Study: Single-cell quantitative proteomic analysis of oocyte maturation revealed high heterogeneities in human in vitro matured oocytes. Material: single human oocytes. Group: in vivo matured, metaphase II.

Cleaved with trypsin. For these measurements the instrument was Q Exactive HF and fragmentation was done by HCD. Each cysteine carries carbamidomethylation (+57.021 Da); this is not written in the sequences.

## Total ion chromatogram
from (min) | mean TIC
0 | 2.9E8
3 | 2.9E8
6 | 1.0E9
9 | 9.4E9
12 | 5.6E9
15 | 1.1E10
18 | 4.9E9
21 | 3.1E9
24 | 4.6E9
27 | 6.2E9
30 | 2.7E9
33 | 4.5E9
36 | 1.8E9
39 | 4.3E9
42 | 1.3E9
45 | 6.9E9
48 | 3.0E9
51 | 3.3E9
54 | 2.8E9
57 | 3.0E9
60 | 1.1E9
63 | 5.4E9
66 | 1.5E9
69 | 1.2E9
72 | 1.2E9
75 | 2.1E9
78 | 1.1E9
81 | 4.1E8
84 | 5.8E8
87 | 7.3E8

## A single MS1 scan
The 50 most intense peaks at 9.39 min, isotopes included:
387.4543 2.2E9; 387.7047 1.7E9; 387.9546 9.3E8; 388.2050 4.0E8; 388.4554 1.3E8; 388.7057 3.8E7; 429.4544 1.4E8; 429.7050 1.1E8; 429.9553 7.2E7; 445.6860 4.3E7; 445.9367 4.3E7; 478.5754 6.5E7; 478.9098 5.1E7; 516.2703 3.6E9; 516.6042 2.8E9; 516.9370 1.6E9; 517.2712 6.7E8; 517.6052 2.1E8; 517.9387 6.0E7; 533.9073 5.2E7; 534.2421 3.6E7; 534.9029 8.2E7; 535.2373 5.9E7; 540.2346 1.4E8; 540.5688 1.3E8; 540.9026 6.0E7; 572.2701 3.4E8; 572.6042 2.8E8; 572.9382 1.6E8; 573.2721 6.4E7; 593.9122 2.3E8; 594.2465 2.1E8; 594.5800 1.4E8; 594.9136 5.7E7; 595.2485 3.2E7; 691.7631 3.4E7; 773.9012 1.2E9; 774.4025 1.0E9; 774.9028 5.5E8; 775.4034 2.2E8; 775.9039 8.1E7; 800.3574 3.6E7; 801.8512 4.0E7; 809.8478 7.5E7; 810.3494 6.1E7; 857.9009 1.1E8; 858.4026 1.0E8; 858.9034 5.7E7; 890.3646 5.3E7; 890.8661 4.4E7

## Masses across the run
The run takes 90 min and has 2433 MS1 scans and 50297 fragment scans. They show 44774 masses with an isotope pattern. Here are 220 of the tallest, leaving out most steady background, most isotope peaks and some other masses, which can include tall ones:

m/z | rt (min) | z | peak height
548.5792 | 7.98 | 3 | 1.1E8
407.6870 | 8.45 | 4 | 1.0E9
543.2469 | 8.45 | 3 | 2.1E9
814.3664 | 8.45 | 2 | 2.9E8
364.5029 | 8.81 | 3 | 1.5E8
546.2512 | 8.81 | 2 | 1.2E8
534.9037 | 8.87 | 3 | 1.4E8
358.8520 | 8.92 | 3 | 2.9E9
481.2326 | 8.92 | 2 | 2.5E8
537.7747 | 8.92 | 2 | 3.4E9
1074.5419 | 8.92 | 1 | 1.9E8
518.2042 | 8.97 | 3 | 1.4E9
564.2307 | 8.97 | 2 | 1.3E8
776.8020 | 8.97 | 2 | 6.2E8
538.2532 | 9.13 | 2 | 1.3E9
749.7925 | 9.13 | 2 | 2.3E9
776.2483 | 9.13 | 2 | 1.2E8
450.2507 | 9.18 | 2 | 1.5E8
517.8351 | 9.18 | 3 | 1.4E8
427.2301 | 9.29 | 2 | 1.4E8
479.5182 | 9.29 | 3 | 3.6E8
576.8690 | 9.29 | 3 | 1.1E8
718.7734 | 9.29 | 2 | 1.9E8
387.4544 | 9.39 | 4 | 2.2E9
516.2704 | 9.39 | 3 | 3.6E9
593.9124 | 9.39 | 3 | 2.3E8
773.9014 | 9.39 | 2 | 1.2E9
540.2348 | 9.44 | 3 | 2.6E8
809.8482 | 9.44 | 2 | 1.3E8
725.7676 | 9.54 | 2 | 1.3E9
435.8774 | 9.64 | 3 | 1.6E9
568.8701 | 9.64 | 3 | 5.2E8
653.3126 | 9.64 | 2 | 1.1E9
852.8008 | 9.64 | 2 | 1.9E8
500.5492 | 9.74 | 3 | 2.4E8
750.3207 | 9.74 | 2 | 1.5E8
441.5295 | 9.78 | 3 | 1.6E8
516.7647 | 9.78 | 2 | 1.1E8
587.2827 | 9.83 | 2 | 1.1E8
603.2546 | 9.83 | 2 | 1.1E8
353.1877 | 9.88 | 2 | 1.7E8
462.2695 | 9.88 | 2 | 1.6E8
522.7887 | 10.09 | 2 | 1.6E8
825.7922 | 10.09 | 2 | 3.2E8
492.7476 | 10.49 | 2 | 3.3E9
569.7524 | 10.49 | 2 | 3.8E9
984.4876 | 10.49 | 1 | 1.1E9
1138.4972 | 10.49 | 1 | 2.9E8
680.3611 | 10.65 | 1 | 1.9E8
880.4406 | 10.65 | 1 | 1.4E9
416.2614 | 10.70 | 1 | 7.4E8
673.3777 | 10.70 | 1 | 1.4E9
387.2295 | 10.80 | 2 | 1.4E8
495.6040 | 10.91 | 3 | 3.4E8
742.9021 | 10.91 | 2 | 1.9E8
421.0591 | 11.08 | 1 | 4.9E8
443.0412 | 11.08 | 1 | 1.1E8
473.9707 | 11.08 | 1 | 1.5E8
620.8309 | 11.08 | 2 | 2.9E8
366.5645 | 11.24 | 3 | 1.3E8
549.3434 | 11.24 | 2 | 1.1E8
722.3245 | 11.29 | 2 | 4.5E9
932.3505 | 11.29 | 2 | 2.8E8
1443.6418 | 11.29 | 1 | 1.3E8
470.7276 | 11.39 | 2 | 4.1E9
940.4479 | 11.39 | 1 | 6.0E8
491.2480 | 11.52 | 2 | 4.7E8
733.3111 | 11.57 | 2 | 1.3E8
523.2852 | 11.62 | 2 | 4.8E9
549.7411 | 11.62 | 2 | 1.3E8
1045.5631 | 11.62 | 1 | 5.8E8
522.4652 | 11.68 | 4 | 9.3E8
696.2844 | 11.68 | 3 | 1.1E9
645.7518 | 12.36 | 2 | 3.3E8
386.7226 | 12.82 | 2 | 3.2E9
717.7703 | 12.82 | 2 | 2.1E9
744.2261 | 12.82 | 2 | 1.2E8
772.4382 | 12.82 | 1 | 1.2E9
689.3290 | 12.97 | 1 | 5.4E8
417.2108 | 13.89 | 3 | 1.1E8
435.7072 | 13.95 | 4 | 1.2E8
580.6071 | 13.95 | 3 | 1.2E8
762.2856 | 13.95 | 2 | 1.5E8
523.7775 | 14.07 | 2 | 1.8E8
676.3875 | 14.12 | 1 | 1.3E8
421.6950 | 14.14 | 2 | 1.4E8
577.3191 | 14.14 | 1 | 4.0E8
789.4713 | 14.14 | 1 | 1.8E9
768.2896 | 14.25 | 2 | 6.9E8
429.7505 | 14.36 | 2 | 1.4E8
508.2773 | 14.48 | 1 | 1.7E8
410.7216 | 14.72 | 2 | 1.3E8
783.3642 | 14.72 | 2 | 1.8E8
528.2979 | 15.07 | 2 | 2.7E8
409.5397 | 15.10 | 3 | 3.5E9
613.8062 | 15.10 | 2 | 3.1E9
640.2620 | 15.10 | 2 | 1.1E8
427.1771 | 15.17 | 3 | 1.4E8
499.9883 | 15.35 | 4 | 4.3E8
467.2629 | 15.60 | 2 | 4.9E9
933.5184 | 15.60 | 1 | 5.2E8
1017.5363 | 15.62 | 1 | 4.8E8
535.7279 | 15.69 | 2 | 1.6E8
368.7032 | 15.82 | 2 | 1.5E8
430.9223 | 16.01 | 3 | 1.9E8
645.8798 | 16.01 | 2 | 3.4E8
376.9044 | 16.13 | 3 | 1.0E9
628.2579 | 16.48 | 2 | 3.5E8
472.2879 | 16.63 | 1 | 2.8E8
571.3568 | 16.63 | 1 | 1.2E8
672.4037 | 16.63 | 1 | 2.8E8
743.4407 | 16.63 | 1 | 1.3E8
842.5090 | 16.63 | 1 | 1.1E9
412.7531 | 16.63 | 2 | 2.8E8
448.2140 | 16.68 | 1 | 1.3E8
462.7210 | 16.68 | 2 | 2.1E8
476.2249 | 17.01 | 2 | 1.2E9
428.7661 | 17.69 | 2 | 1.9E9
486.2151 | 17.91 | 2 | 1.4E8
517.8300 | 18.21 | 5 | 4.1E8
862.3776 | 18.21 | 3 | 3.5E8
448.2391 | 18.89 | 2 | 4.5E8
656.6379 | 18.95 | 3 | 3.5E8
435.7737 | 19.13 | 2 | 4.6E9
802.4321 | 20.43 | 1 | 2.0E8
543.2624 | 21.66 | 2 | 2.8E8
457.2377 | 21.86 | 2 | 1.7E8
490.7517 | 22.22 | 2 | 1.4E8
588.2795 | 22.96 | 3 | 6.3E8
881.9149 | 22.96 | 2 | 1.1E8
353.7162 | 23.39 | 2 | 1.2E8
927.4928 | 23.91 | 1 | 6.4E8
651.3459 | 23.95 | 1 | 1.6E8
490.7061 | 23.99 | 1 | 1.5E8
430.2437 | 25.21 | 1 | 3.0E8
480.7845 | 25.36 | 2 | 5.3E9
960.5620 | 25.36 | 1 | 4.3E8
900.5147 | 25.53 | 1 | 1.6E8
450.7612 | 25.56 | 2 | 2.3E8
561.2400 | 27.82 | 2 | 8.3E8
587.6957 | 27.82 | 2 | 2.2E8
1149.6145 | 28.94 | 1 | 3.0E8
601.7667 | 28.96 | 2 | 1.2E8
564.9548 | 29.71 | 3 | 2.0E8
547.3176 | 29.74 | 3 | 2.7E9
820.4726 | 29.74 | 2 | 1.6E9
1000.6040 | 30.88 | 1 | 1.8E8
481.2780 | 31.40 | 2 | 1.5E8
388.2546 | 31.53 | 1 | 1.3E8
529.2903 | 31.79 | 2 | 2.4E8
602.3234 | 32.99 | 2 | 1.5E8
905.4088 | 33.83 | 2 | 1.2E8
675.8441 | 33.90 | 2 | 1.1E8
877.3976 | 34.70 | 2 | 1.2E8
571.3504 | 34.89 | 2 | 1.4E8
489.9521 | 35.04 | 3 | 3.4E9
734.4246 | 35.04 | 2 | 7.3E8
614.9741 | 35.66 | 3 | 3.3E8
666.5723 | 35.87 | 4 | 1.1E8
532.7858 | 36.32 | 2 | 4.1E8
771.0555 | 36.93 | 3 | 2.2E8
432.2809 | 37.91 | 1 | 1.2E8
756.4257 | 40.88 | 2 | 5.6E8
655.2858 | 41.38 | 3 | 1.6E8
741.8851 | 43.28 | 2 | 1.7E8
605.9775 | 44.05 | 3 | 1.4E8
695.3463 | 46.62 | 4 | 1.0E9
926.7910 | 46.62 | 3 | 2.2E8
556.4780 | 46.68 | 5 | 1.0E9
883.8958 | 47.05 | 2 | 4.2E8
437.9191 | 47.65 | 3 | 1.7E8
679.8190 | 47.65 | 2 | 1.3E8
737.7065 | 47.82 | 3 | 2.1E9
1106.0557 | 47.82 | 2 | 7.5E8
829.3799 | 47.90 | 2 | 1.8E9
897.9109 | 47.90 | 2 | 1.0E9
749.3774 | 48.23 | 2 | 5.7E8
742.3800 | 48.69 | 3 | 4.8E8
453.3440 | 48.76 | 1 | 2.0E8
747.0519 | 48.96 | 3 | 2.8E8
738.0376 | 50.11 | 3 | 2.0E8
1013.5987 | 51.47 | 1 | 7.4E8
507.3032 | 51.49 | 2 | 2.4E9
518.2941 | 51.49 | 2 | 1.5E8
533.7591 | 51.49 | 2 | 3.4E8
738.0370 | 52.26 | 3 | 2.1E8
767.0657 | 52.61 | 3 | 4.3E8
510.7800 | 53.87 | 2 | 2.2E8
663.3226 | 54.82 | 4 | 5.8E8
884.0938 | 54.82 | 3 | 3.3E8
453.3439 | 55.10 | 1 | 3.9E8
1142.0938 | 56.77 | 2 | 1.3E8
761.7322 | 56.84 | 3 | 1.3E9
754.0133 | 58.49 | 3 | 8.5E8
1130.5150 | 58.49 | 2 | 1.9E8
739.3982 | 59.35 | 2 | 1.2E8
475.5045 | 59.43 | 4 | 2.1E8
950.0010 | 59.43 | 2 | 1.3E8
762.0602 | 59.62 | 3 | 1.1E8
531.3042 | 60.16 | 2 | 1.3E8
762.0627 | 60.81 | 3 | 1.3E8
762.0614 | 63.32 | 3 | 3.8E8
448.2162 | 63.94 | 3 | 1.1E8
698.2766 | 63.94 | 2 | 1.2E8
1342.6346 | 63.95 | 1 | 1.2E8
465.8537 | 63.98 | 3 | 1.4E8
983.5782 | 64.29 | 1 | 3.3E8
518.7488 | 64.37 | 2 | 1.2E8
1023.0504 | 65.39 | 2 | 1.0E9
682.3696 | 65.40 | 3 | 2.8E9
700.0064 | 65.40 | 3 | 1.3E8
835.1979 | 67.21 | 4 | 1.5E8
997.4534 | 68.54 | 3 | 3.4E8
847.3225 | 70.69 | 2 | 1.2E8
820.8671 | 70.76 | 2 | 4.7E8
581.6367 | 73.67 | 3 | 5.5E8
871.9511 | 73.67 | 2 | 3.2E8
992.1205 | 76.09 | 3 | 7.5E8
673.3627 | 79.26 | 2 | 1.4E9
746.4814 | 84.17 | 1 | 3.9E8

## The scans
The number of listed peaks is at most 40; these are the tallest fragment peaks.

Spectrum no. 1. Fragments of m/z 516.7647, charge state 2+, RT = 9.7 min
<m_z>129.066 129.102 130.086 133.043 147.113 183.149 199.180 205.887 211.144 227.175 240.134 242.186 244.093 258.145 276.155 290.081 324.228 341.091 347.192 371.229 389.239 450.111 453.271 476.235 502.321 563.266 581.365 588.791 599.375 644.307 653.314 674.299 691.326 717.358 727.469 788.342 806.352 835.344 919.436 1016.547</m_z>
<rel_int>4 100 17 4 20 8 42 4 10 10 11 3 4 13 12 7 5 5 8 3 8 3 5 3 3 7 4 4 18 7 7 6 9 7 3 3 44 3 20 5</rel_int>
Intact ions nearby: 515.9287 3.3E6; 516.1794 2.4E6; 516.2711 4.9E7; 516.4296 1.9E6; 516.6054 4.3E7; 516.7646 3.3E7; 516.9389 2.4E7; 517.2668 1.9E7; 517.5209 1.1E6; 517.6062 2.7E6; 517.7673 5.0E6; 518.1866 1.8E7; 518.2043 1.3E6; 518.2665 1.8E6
Fragment annotation:
m/z 129.102: y1-18
m/z 130.086: y1-17
m/z 147.113: y1
m/z 199.180: a2
m/z 227.175: b2
m/z 244.093: int. DQ
m/z 258.145: y2-18
m/z 276.155: y2
m/z 347.192: y3
m/z 476.235: y4
m/z 563.266: y5
m/z 674.299: y6-17
m/z 691.326: y6
m/z 788.342: y7-18
m/z 806.352: y7
m/z 919.436: y8
Candidates: {"ILDQSEAEK": "high"}
Source protein: Major vault protein (MVP, Q14764)
Probably mixed in: LKECCEKPLLEK (3+), giving b2 242.186, b3 371.229, y3 389.239, y4 502.321, y5 599.375, y6 727.469, y8 1016.547

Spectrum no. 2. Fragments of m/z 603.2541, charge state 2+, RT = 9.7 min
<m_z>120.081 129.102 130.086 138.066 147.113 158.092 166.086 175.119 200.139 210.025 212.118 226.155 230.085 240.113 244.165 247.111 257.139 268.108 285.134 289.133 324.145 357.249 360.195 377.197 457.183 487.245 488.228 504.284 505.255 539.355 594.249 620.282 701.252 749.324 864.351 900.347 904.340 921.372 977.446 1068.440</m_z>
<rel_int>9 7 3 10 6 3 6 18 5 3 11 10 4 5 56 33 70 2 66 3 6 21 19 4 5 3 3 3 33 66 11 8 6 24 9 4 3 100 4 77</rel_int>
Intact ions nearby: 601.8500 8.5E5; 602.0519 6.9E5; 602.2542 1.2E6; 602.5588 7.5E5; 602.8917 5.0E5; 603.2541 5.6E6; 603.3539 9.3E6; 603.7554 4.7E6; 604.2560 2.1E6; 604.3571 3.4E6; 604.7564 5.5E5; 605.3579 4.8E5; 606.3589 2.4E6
Fragment annotation:
m/z 120.081: imm. F
m/z 158.092: y1-17
m/z 175.119: y1
m/z 257.139: a2
m/z 285.134: b2
m/z 289.133: y2-17
m/z 324.145: b3-18
m/z 377.197: y3
m/z 457.183: b4
m/z 487.245: y4-18
m/z 488.228: y4-17
m/z 505.255: y4
m/z 594.249: parent-18(2+)
m/z 620.282: y5
m/z 701.252: b6
m/z 749.324: y6
m/z 864.351: y7
m/z 900.347: b8
m/z 904.340: y8-17
m/z 921.372: y8
m/z 1068.440: y9
Candidates: {"HFGDEDQAMR": "high"}
Source protein: NACHT, LRR and PYD domains-containing protein 2 (NLRP2, Q9NX02) (or a close relative)

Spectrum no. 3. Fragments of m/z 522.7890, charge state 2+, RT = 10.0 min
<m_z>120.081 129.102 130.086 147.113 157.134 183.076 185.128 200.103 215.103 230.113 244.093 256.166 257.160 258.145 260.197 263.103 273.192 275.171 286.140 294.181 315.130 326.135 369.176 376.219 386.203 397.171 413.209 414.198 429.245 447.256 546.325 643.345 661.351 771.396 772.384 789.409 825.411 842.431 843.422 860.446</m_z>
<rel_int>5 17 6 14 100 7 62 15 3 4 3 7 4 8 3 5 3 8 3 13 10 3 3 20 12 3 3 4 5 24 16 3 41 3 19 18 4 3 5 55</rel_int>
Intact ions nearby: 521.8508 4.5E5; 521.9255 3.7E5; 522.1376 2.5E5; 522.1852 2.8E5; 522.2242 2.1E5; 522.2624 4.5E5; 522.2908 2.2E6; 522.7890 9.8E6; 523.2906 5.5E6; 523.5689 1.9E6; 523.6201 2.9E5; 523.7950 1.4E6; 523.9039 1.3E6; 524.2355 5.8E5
Fragment annotation:
m/z 129.102: y1-18
m/z 130.086: y1-17
m/z 147.113: y1
m/z 157.134: a2
m/z 185.128: b2
m/z 200.103: int. AQ
m/z 215.103: int. DV
m/z 230.113: int. TQ
m/z 244.093: int. QD
m/z 256.166: b3
m/z 257.160: y2-18
m/z 258.145: y2-17
m/z 275.171: y2
m/z 286.140: int. DVA
m/z 315.130: int. AQD
m/z 376.219: y3
m/z 386.203: y7-18(2+)
m/z 414.198: int. AQDV
m/z 429.245: y4-18
m/z 447.256: y4
m/z 546.325: y5
m/z 643.345: y6-18
m/z 661.351: y6
m/z 771.396: y7-18
m/z 772.384: y7-17
m/z 789.409: y7
m/z 842.431: y8-18
m/z 843.422: y8-17
m/z 860.446: y8
Candidates: {"ALAQDVATQK": "high"}
Source protein: KH domain-containing protein 3 (KHDC3L, Q587J8)

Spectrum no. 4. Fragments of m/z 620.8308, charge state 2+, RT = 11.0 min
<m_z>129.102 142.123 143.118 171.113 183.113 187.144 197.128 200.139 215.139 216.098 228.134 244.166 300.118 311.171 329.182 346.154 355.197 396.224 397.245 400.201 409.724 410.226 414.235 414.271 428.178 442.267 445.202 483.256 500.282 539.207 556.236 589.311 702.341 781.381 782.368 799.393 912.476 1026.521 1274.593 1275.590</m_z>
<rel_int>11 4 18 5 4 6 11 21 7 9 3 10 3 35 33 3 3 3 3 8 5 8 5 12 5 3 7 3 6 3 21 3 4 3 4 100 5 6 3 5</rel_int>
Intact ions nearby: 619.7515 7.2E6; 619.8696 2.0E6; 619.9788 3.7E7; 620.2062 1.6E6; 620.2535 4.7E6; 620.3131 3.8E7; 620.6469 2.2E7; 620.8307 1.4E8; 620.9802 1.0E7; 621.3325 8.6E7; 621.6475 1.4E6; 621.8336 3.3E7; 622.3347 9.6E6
Fragment annotation:
m/z 129.102: y1-18
m/z 187.144: a2
m/z 197.128: b2-18
m/z 200.139: int. NI-28
m/z 215.139: b2
m/z 216.098: int. TN
m/z 228.134: int. NI
m/z 244.166: y2
m/z 300.118: int. PSD
m/z 311.171: b3-18
m/z 329.182: b3
m/z 355.197: y3-17
m/z 400.201: y7(2+)
m/z 414.271: a4
m/z 428.178: int. PSDQ
m/z 442.267: b4
m/z 483.256: y4-17
m/z 500.282: y4
m/z 556.236: int. PSDQQ
m/z 702.341: y6
m/z 781.381: y7-18
m/z 782.368: y7-17
m/z 799.393: y7
m/z 912.476: y8
m/z 1026.521: y9
Candidates: {"LTNIPSDQQPK": "high"}
Source protein: Inactive protein-arginine deiminase type-6 (PADI6, Q6TGC4)

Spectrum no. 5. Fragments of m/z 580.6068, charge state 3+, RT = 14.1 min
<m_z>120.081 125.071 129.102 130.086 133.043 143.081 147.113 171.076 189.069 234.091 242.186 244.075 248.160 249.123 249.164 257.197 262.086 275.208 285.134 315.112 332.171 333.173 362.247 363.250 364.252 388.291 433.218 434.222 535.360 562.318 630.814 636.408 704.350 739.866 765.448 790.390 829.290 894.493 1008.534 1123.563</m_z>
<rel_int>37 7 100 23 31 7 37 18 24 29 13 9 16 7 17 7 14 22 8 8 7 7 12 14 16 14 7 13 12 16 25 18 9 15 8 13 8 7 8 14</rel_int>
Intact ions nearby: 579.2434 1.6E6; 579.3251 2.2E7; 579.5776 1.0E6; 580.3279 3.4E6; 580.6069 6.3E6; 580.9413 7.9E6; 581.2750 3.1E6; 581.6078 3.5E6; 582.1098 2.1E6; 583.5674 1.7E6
Fragment annotation:
m/z 120.081: imm. F
m/z 129.102: y1-18
m/z 130.086: y1-17
m/z 133.043: a1
m/z 147.113: y1
m/z 234.091: a2
m/z 242.186: int. LK
m/z 244.075: b2-18
m/z 249.123: int. TF
m/z 257.197: y2-18
m/z 262.086: b2
m/z 275.208: y2
m/z 285.134: int. FH
m/z 315.112: b3-18
m/z 388.291: y3
m/z 535.360: y4
m/z 630.814: y10(2+)
m/z 636.408: y5
m/z 704.350: y11(2+)
m/z 739.866: y12(2+)
m/z 765.448: y6
m/z 790.390: y13(2+)
m/z 829.290: b7-17
m/z 894.493: y7
m/z 1008.534: y8
m/z 1123.563: y9
Candidates: {"CTAFHDNEETFLKK": "high"}
Source protein: Albumin (ALB, P02768)

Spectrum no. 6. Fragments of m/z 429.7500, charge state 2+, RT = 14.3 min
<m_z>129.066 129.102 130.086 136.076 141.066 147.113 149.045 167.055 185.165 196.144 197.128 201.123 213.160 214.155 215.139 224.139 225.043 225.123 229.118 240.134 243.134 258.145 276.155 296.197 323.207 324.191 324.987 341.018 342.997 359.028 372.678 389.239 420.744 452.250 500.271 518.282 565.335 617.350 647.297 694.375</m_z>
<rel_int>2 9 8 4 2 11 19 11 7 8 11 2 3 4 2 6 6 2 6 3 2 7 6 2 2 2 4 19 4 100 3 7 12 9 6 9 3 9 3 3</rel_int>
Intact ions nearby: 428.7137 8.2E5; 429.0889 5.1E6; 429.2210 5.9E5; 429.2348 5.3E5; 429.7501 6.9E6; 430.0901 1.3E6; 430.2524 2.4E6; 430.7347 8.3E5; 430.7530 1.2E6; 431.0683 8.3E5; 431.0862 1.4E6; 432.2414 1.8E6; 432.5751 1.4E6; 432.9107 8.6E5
Fragment annotation:
m/z 129.102: y1-18
m/z 130.086: y1-17
m/z 147.113: y1
m/z 214.155: a2
m/z 224.139: b2-18
m/z 225.123: b2-17
m/z 258.145: y2-18
m/z 276.155: y2
m/z 323.207: b3-18
m/z 324.191: b3-17
m/z 389.239: y3
m/z 420.744: parent-18(2+)
m/z 452.250: b4-18
m/z 500.271: y4-18
m/z 518.282: y4
m/z 565.335: b5-18
m/z 617.350: y5
m/z 694.375: b6-18
Candidates: {"QLVEIEK": "high"}
Source protein: Haptoglobin (HP, P00738) (or a close relative)

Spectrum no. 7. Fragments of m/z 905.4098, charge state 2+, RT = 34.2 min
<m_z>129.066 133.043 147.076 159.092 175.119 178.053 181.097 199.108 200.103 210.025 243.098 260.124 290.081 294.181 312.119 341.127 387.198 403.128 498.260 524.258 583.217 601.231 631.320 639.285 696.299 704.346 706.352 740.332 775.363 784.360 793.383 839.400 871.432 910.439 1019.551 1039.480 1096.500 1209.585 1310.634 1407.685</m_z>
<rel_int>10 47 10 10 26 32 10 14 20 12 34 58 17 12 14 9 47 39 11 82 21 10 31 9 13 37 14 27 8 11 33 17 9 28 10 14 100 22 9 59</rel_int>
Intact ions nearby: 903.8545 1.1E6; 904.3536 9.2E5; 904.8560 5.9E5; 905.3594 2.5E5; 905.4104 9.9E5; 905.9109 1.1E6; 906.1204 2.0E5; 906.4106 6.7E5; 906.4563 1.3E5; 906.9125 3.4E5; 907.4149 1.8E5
Fragment annotation:
m/z 133.043: imm. C(cam)
m/z 175.119: y1
m/z 181.097: int. PT-18
m/z 199.108: int. PT
m/z 243.098: b2
m/z 290.081: int. EC
m/z 387.198: y3
m/z 403.128: b3
m/z 524.258: y4
m/z 583.217: b5-18
m/z 601.231: b5
m/z 639.285: y5
m/z 696.299: b6-18
m/z 704.346: y13(2+)
m/z 740.332: y6
m/z 775.363: y14-18(2+)
m/z 784.360: y14(2+)
m/z 839.400: y7
m/z 910.439: y8
m/z 1039.480: y9
m/z 1096.500: y10
m/z 1209.585: y11
m/z 1310.634: y12
m/z 1407.685: y13
Candidates: {"(ac)-AECPTLGEAVTDHPDR": "high"}
Source protein: T-cell leukemia/lymphoma protein 1A (TCL1A, P56279)

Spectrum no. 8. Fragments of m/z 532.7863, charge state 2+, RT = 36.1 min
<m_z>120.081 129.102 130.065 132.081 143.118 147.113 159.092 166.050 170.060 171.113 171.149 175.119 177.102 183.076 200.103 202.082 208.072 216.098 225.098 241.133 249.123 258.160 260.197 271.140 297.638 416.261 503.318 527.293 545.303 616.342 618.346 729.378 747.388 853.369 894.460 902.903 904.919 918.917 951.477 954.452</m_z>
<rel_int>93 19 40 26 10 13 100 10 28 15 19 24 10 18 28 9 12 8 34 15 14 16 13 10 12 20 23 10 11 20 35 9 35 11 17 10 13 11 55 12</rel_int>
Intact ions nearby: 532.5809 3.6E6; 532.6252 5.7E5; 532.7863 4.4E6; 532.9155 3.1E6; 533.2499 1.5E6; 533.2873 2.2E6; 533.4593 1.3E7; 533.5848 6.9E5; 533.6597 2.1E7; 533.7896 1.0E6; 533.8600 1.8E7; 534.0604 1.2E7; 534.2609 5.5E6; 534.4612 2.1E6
Fragment annotation:
m/z 120.081: imm. F
m/z 129.102: y1-18
m/z 143.118: a2
m/z 147.113: y1
m/z 171.113: b2
m/z 260.197: y2
m/z 503.318: y5
m/z 618.346: y6
m/z 729.378: y7-18
m/z 747.388: y7
m/z 894.460: y8
m/z 951.477: y9
Candidates: {"LGFEDGSVLK": "high"}
Source protein: Ubiquitin carboxyl-terminal hydrolase isozyme L1 (UCHL1, P09936)

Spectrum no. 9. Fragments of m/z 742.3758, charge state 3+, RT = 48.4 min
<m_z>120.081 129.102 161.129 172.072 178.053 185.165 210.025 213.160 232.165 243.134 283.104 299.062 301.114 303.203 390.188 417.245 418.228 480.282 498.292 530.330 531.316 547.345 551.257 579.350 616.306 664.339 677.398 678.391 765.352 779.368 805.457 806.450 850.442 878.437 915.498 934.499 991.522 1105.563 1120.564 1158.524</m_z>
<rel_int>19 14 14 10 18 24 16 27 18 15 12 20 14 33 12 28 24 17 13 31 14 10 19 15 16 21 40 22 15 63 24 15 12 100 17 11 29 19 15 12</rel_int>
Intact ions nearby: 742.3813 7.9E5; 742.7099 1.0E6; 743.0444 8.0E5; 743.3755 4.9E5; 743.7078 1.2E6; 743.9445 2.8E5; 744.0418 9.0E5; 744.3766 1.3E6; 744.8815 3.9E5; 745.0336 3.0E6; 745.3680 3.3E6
Fragment annotation:
m/z 120.081: imm. F
m/z 129.102: y1-18
m/z 551.257: b5
m/z 664.339: b6
Candidates: {"LGEHNIEVLEGNEQFINAAK": "low"}
Source protein: Serine protease 1 (PRSS1, P07477) (or a close relative), if the peptide is right

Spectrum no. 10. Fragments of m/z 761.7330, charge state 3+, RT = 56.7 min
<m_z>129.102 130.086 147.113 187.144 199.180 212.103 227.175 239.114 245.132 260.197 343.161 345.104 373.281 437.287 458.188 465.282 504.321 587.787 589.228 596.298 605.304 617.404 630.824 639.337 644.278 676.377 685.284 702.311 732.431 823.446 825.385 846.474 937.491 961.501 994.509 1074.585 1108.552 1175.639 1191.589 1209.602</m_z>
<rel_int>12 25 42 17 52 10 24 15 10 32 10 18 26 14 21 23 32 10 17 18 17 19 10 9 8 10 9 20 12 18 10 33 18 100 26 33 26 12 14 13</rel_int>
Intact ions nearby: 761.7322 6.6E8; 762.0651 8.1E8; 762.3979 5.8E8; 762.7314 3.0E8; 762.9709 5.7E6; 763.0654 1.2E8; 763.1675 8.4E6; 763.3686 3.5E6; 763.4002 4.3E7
Fragment annotation:
m/z 129.102: y1-18
m/z 130.086: y1-17
m/z 147.113: y1
m/z 187.144: y3(2+)
m/z 199.180: a2
m/z 212.103: int. PN
m/z 227.175: b2
m/z 239.114: int. TH
m/z 245.132: int. IM
m/z 260.197: y2
m/z 343.161: int. LDN
m/z 345.104: int. DND
m/z 373.281: y3
m/z 437.287: a4
m/z 458.188: int. LDND
m/z 465.282: b4
m/z 504.321: y4
m/z 596.298: b11-18(2+)
m/z 605.304: b11(2+)
m/z 617.404: y5
m/z 644.278: int. PNFNGN
m/z 676.377: b6
m/z 732.431: y6
m/z 823.446: b7
m/z 825.385: b15-17(2+)
m/z 846.474: y7
m/z 937.491: b8
m/z 961.501: y8
m/z 994.509: b9
m/z 1074.585: y9
m/z 1108.552: b10
m/z 1175.639: y10
m/z 1191.589: b11-18
m/z 1209.602: b11
Candidates: {"IITHPNFNGNTLDNDIMLIK": "high"}
Source protein: Trypsin (P00761, Sus scrofa), a common contaminant

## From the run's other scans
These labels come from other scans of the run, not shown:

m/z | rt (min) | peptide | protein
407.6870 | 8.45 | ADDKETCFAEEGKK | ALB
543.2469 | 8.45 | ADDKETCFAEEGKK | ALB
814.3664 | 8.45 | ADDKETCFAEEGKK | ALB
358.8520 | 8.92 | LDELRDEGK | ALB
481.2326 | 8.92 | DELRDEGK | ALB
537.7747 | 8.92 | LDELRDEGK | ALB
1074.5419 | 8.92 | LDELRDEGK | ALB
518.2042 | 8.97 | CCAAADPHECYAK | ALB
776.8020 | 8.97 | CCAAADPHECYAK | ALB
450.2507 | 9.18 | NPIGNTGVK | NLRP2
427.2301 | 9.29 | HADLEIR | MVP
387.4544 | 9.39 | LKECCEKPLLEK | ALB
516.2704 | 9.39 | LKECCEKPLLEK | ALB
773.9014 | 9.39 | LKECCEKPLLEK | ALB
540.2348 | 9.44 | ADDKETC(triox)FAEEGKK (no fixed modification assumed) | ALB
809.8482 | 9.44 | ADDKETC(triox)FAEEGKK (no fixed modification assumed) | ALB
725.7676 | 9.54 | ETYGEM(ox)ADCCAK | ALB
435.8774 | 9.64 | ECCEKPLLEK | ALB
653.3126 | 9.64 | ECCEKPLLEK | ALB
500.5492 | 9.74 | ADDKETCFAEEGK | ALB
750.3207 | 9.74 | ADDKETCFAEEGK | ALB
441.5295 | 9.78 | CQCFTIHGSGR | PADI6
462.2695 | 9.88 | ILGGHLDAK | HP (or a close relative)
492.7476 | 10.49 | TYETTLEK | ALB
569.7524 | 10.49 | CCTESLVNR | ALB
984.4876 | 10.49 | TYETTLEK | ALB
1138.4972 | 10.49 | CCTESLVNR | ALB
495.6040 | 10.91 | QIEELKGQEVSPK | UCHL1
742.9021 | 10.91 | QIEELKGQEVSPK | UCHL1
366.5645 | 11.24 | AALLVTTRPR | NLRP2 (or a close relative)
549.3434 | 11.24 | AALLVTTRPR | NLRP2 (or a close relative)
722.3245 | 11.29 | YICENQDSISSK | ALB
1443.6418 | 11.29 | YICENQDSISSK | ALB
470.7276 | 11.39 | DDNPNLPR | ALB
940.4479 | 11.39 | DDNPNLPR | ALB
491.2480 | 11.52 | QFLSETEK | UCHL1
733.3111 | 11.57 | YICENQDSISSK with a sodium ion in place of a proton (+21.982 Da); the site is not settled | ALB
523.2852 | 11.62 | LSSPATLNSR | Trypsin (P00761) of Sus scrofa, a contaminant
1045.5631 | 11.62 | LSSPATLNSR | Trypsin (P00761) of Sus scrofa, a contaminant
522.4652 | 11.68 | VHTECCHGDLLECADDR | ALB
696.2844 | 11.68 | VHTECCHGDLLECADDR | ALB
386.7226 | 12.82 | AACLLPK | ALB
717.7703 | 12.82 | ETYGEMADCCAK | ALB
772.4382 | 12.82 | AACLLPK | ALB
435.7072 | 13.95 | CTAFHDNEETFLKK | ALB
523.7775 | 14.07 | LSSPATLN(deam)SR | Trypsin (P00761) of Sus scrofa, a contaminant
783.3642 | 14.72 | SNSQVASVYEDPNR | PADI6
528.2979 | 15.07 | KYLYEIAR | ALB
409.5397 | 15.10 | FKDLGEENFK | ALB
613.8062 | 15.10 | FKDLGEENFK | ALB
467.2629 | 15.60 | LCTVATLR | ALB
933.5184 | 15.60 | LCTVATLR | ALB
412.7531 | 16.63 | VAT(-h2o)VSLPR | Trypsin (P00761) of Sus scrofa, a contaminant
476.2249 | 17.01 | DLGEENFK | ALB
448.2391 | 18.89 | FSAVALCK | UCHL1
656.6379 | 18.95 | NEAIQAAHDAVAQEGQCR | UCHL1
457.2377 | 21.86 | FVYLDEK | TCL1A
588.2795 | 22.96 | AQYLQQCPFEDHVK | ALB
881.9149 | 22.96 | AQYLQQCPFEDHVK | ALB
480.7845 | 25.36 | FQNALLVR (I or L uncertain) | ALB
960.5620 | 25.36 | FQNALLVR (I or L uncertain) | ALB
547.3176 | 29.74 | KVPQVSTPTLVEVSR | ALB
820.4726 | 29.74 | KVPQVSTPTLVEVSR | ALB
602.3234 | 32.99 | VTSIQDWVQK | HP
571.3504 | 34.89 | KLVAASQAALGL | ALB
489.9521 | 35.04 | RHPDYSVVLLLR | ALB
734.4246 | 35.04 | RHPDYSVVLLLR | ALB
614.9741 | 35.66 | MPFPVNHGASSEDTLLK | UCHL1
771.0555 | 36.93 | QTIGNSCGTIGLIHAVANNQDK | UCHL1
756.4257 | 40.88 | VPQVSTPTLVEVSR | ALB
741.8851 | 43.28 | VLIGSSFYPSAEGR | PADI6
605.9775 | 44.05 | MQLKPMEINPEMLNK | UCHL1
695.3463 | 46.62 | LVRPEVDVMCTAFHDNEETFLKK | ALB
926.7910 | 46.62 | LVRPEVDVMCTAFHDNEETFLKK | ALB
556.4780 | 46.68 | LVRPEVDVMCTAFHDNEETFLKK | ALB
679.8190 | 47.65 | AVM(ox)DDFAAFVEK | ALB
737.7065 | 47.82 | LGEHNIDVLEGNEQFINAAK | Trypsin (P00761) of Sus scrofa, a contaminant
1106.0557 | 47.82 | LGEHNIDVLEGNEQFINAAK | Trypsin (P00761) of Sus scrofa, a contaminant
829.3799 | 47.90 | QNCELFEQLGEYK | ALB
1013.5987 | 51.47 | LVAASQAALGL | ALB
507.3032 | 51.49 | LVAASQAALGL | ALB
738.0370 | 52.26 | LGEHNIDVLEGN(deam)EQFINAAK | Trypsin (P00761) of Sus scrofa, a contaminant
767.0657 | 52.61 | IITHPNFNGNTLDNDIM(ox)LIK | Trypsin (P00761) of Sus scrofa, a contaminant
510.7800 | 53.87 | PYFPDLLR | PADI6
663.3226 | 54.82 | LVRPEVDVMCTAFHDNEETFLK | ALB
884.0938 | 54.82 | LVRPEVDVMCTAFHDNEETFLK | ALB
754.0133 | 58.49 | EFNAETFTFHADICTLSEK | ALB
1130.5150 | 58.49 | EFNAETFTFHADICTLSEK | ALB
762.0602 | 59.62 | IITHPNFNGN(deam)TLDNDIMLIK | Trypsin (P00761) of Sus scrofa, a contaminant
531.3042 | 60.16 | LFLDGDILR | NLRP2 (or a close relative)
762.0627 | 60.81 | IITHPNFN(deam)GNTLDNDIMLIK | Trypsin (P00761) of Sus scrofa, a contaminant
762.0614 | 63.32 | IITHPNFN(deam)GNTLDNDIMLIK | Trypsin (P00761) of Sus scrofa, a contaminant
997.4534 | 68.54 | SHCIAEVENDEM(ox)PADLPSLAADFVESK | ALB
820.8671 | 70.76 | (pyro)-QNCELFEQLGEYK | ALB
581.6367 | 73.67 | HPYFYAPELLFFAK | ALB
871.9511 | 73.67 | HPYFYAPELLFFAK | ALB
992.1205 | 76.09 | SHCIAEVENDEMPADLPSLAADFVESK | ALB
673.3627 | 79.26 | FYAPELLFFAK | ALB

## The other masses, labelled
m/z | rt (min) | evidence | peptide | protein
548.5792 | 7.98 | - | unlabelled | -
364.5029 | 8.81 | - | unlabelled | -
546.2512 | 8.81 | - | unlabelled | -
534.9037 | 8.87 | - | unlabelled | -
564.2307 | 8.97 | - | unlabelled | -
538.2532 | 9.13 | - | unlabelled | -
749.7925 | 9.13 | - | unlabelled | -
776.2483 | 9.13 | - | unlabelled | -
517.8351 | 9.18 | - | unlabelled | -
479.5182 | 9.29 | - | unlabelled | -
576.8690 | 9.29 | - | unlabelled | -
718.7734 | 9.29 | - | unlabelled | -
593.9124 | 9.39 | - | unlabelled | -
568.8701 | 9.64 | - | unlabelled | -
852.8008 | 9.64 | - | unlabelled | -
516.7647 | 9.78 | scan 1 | ILDQSEAEK | MVP
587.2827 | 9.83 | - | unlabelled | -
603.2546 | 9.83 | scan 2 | HFGDEDQAMR | NLRP2 (or a close relative)
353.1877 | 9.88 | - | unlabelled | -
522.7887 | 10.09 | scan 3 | ALAQDVATQK | KHDC3L
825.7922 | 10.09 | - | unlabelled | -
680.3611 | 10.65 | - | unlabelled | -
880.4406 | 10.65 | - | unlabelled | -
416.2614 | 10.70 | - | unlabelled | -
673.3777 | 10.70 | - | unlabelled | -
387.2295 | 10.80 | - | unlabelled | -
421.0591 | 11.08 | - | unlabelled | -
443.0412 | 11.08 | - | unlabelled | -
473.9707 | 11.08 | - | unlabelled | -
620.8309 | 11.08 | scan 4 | LTNIPSDQQPK | PADI6
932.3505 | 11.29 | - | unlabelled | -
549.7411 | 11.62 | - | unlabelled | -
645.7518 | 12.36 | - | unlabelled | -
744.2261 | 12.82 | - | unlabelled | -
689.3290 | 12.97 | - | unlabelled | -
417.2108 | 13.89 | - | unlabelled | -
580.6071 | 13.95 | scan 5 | CTAFHDNEETFLKK | ALB
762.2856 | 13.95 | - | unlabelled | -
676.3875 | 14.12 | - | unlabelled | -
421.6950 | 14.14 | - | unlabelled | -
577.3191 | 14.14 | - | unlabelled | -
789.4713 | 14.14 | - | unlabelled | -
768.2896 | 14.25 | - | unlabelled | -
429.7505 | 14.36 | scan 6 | QLVEIEK | HP (or a close relative)
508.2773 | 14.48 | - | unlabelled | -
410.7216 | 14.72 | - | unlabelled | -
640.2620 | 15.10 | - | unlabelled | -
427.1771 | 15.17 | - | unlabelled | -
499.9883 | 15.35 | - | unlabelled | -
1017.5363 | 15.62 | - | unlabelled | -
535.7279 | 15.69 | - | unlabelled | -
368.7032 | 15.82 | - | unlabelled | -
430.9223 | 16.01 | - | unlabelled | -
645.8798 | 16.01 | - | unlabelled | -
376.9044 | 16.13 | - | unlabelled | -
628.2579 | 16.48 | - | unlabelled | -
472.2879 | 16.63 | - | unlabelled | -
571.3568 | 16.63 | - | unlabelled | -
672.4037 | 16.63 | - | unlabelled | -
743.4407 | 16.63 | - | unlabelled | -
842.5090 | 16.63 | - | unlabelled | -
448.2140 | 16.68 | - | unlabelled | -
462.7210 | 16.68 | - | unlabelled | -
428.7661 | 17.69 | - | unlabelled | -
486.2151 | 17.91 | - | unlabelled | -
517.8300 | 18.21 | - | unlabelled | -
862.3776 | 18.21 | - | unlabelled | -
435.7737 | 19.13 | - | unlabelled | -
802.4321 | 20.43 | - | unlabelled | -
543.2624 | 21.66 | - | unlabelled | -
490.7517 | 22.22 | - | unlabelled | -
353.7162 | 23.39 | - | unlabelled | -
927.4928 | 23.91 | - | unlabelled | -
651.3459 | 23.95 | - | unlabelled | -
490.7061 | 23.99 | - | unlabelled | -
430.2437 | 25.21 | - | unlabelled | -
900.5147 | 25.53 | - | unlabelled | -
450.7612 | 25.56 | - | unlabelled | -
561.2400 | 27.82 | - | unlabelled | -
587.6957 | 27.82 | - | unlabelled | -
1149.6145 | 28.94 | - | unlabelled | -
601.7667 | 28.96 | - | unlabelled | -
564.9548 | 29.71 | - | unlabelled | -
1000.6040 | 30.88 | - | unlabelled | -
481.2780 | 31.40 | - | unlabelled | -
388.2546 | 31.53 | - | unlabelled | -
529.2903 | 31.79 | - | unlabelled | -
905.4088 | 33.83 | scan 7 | (ac)-AECPTLGEAVTDHPDR | TCL1A
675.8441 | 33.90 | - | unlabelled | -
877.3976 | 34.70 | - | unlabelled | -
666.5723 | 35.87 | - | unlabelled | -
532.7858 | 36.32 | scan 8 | LGFEDGSVLK | UCHL1
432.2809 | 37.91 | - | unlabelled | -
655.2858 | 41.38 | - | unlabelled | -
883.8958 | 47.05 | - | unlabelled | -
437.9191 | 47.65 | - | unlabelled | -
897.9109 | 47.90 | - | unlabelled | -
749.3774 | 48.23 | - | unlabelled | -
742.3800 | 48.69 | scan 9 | LGEHNIEVLEGNEQFINAAK (uncertain) | PRSS1 (or a close relative), if the peptide is right
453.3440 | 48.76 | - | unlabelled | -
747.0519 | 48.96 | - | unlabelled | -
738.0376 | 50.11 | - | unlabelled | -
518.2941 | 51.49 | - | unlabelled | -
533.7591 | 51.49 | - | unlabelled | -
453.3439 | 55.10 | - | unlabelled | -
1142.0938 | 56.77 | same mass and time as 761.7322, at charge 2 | IITHPNFNGNTLDNDIMLIK | Trypsin (P00761) of Sus scrofa, a contaminant
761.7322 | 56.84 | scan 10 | IITHPNFNGNTLDNDIMLIK | Trypsin (P00761) of Sus scrofa, a contaminant
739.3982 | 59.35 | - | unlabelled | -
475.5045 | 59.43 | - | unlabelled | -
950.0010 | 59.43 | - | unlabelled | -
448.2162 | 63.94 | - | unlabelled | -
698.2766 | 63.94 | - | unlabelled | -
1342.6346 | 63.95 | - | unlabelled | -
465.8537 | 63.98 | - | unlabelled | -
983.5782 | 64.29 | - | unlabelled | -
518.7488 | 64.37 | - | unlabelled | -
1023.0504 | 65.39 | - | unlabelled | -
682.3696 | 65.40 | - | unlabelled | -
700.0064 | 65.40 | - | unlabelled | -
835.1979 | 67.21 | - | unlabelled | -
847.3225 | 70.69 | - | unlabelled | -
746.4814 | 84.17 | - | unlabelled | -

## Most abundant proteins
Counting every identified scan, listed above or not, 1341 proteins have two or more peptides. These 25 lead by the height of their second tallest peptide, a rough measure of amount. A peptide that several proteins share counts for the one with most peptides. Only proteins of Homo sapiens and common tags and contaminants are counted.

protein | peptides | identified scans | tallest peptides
Albumin (ALB, P02768) | 212 | 2060 | 5.5E9 5.3E9 4.9E9
Trypsin (P00761, Sus scrofa), a common contaminant | 46 | 323 | 7.3E9 4.8E9 2.1E9
Ubiquitin carboxyl-terminal hydrolase isozyme L1 (UCHL1, P09936) | 32 | 141 | 4.7E8 4.5E8 4.1E8
Inactive protein-arginine deiminase type-6 (PADI6, Q6TGC4) | 61 | 220 | 2.9E8 2.2E8 1.8E8
Haptoglobin (HP, P00738) | 34 | 104 | 1.6E8 1.5E8 1.4E8
NACHT, LRR and PYD domains-containing protein 2 (NLRP2, Q9NX02) | 81 | 210 | 1.5E8 1.3E8 1.1E8
T-cell leukemia/lymphoma protein 1A (TCL1A, P56279) | 9 | 22 | 1.7E8 1.2E8 5.2E7
Major vault protein (MVP, Q14764) | 66 | 181 | 1.4E8 1.1E8 9.3E7
Actin, cytoplasmic 2 (ACTG1, P63261) | 27 | 87 | 2.2E8 1.0E8 8.6E7
Aldo-keto reductase family 1 member B1 (AKR1B1, P15121) | 20 | 43 | 9.9E7 9.3E7 6.7E7
NACHT, LRR and PYD domains-containing protein 7 (NLRP7, Q8WX94) | 63 | 118 | 8.9E7 8.6E7 4.6E7
Endoplasmic reticulum chaperone BiP (HSPA5, P11021) | 37 | 71 | 1.2E8 8.4E7 5.1E7
NACHT, LRR and PYD domains-containing protein 5 (NLRP5, P59047) | 66 | 185 | 8.8E7 7.8E7 7.3E7
Heat shock protein HSP 90-alpha (HSP90AA1, P07900) | 50 | 120 | 8.1E7 7.3E7 7.2E7
NACHT, LRR and PYD domains-containing protein 13 (NLRP13, Q86W25) | 54 | 89 | 7.7E7 6.9E7 6.5E7
Transducin-like enhancer protein 6 (TLE6, Q9H808) | 35 | 85 | 8.1E7 6.6E7 4.9E7
KH domain-containing protein 3 (KHDC3L, Q587J8) | 22 | 64 | 1.6E8 6.1E7 3.5E7
Parkinson disease protein 7 (PARK7, Q99497) | 18 | 32 | 8.6E7 5.9E7 5.0E7
NACHT, LRR and PYD domains-containing protein 9 (NLRP9, Q7RTR0) | 64 | 132 | 9.4E7 5.7E7 3.7E7
Adenosine 5'-monophosphoramidase HINT1 (HINT1, P49773) | 12 | 28 | 5.6E7 5.4E7 1.9E7
Elongation factor 1-alpha 1 (EEF1A1, P68104) (or a close relative) | 23 | 37 | 7.4E7 5.3E7 3.9E7
Quinone oxidoreductase (CRYZ, Q08257) | 22 | 44 | 6.3E7 5.0E7 4.7E7
Ubiquitin-ribosomal protein eL40 fusion protein (UBA52, P62987) (or a close relative) | 5 | 8 | 5.6E7 4.7E7 1.3E7
Endoplasmin (HSP90B1, P14625) | 53 | 97 | 5.2E7 4.6E7 4.2E7
Glutathione S-transferase Mu 3 (GSTM3, P21266) | 17 | 58 | 1.0E8 4.6E7 4.6E7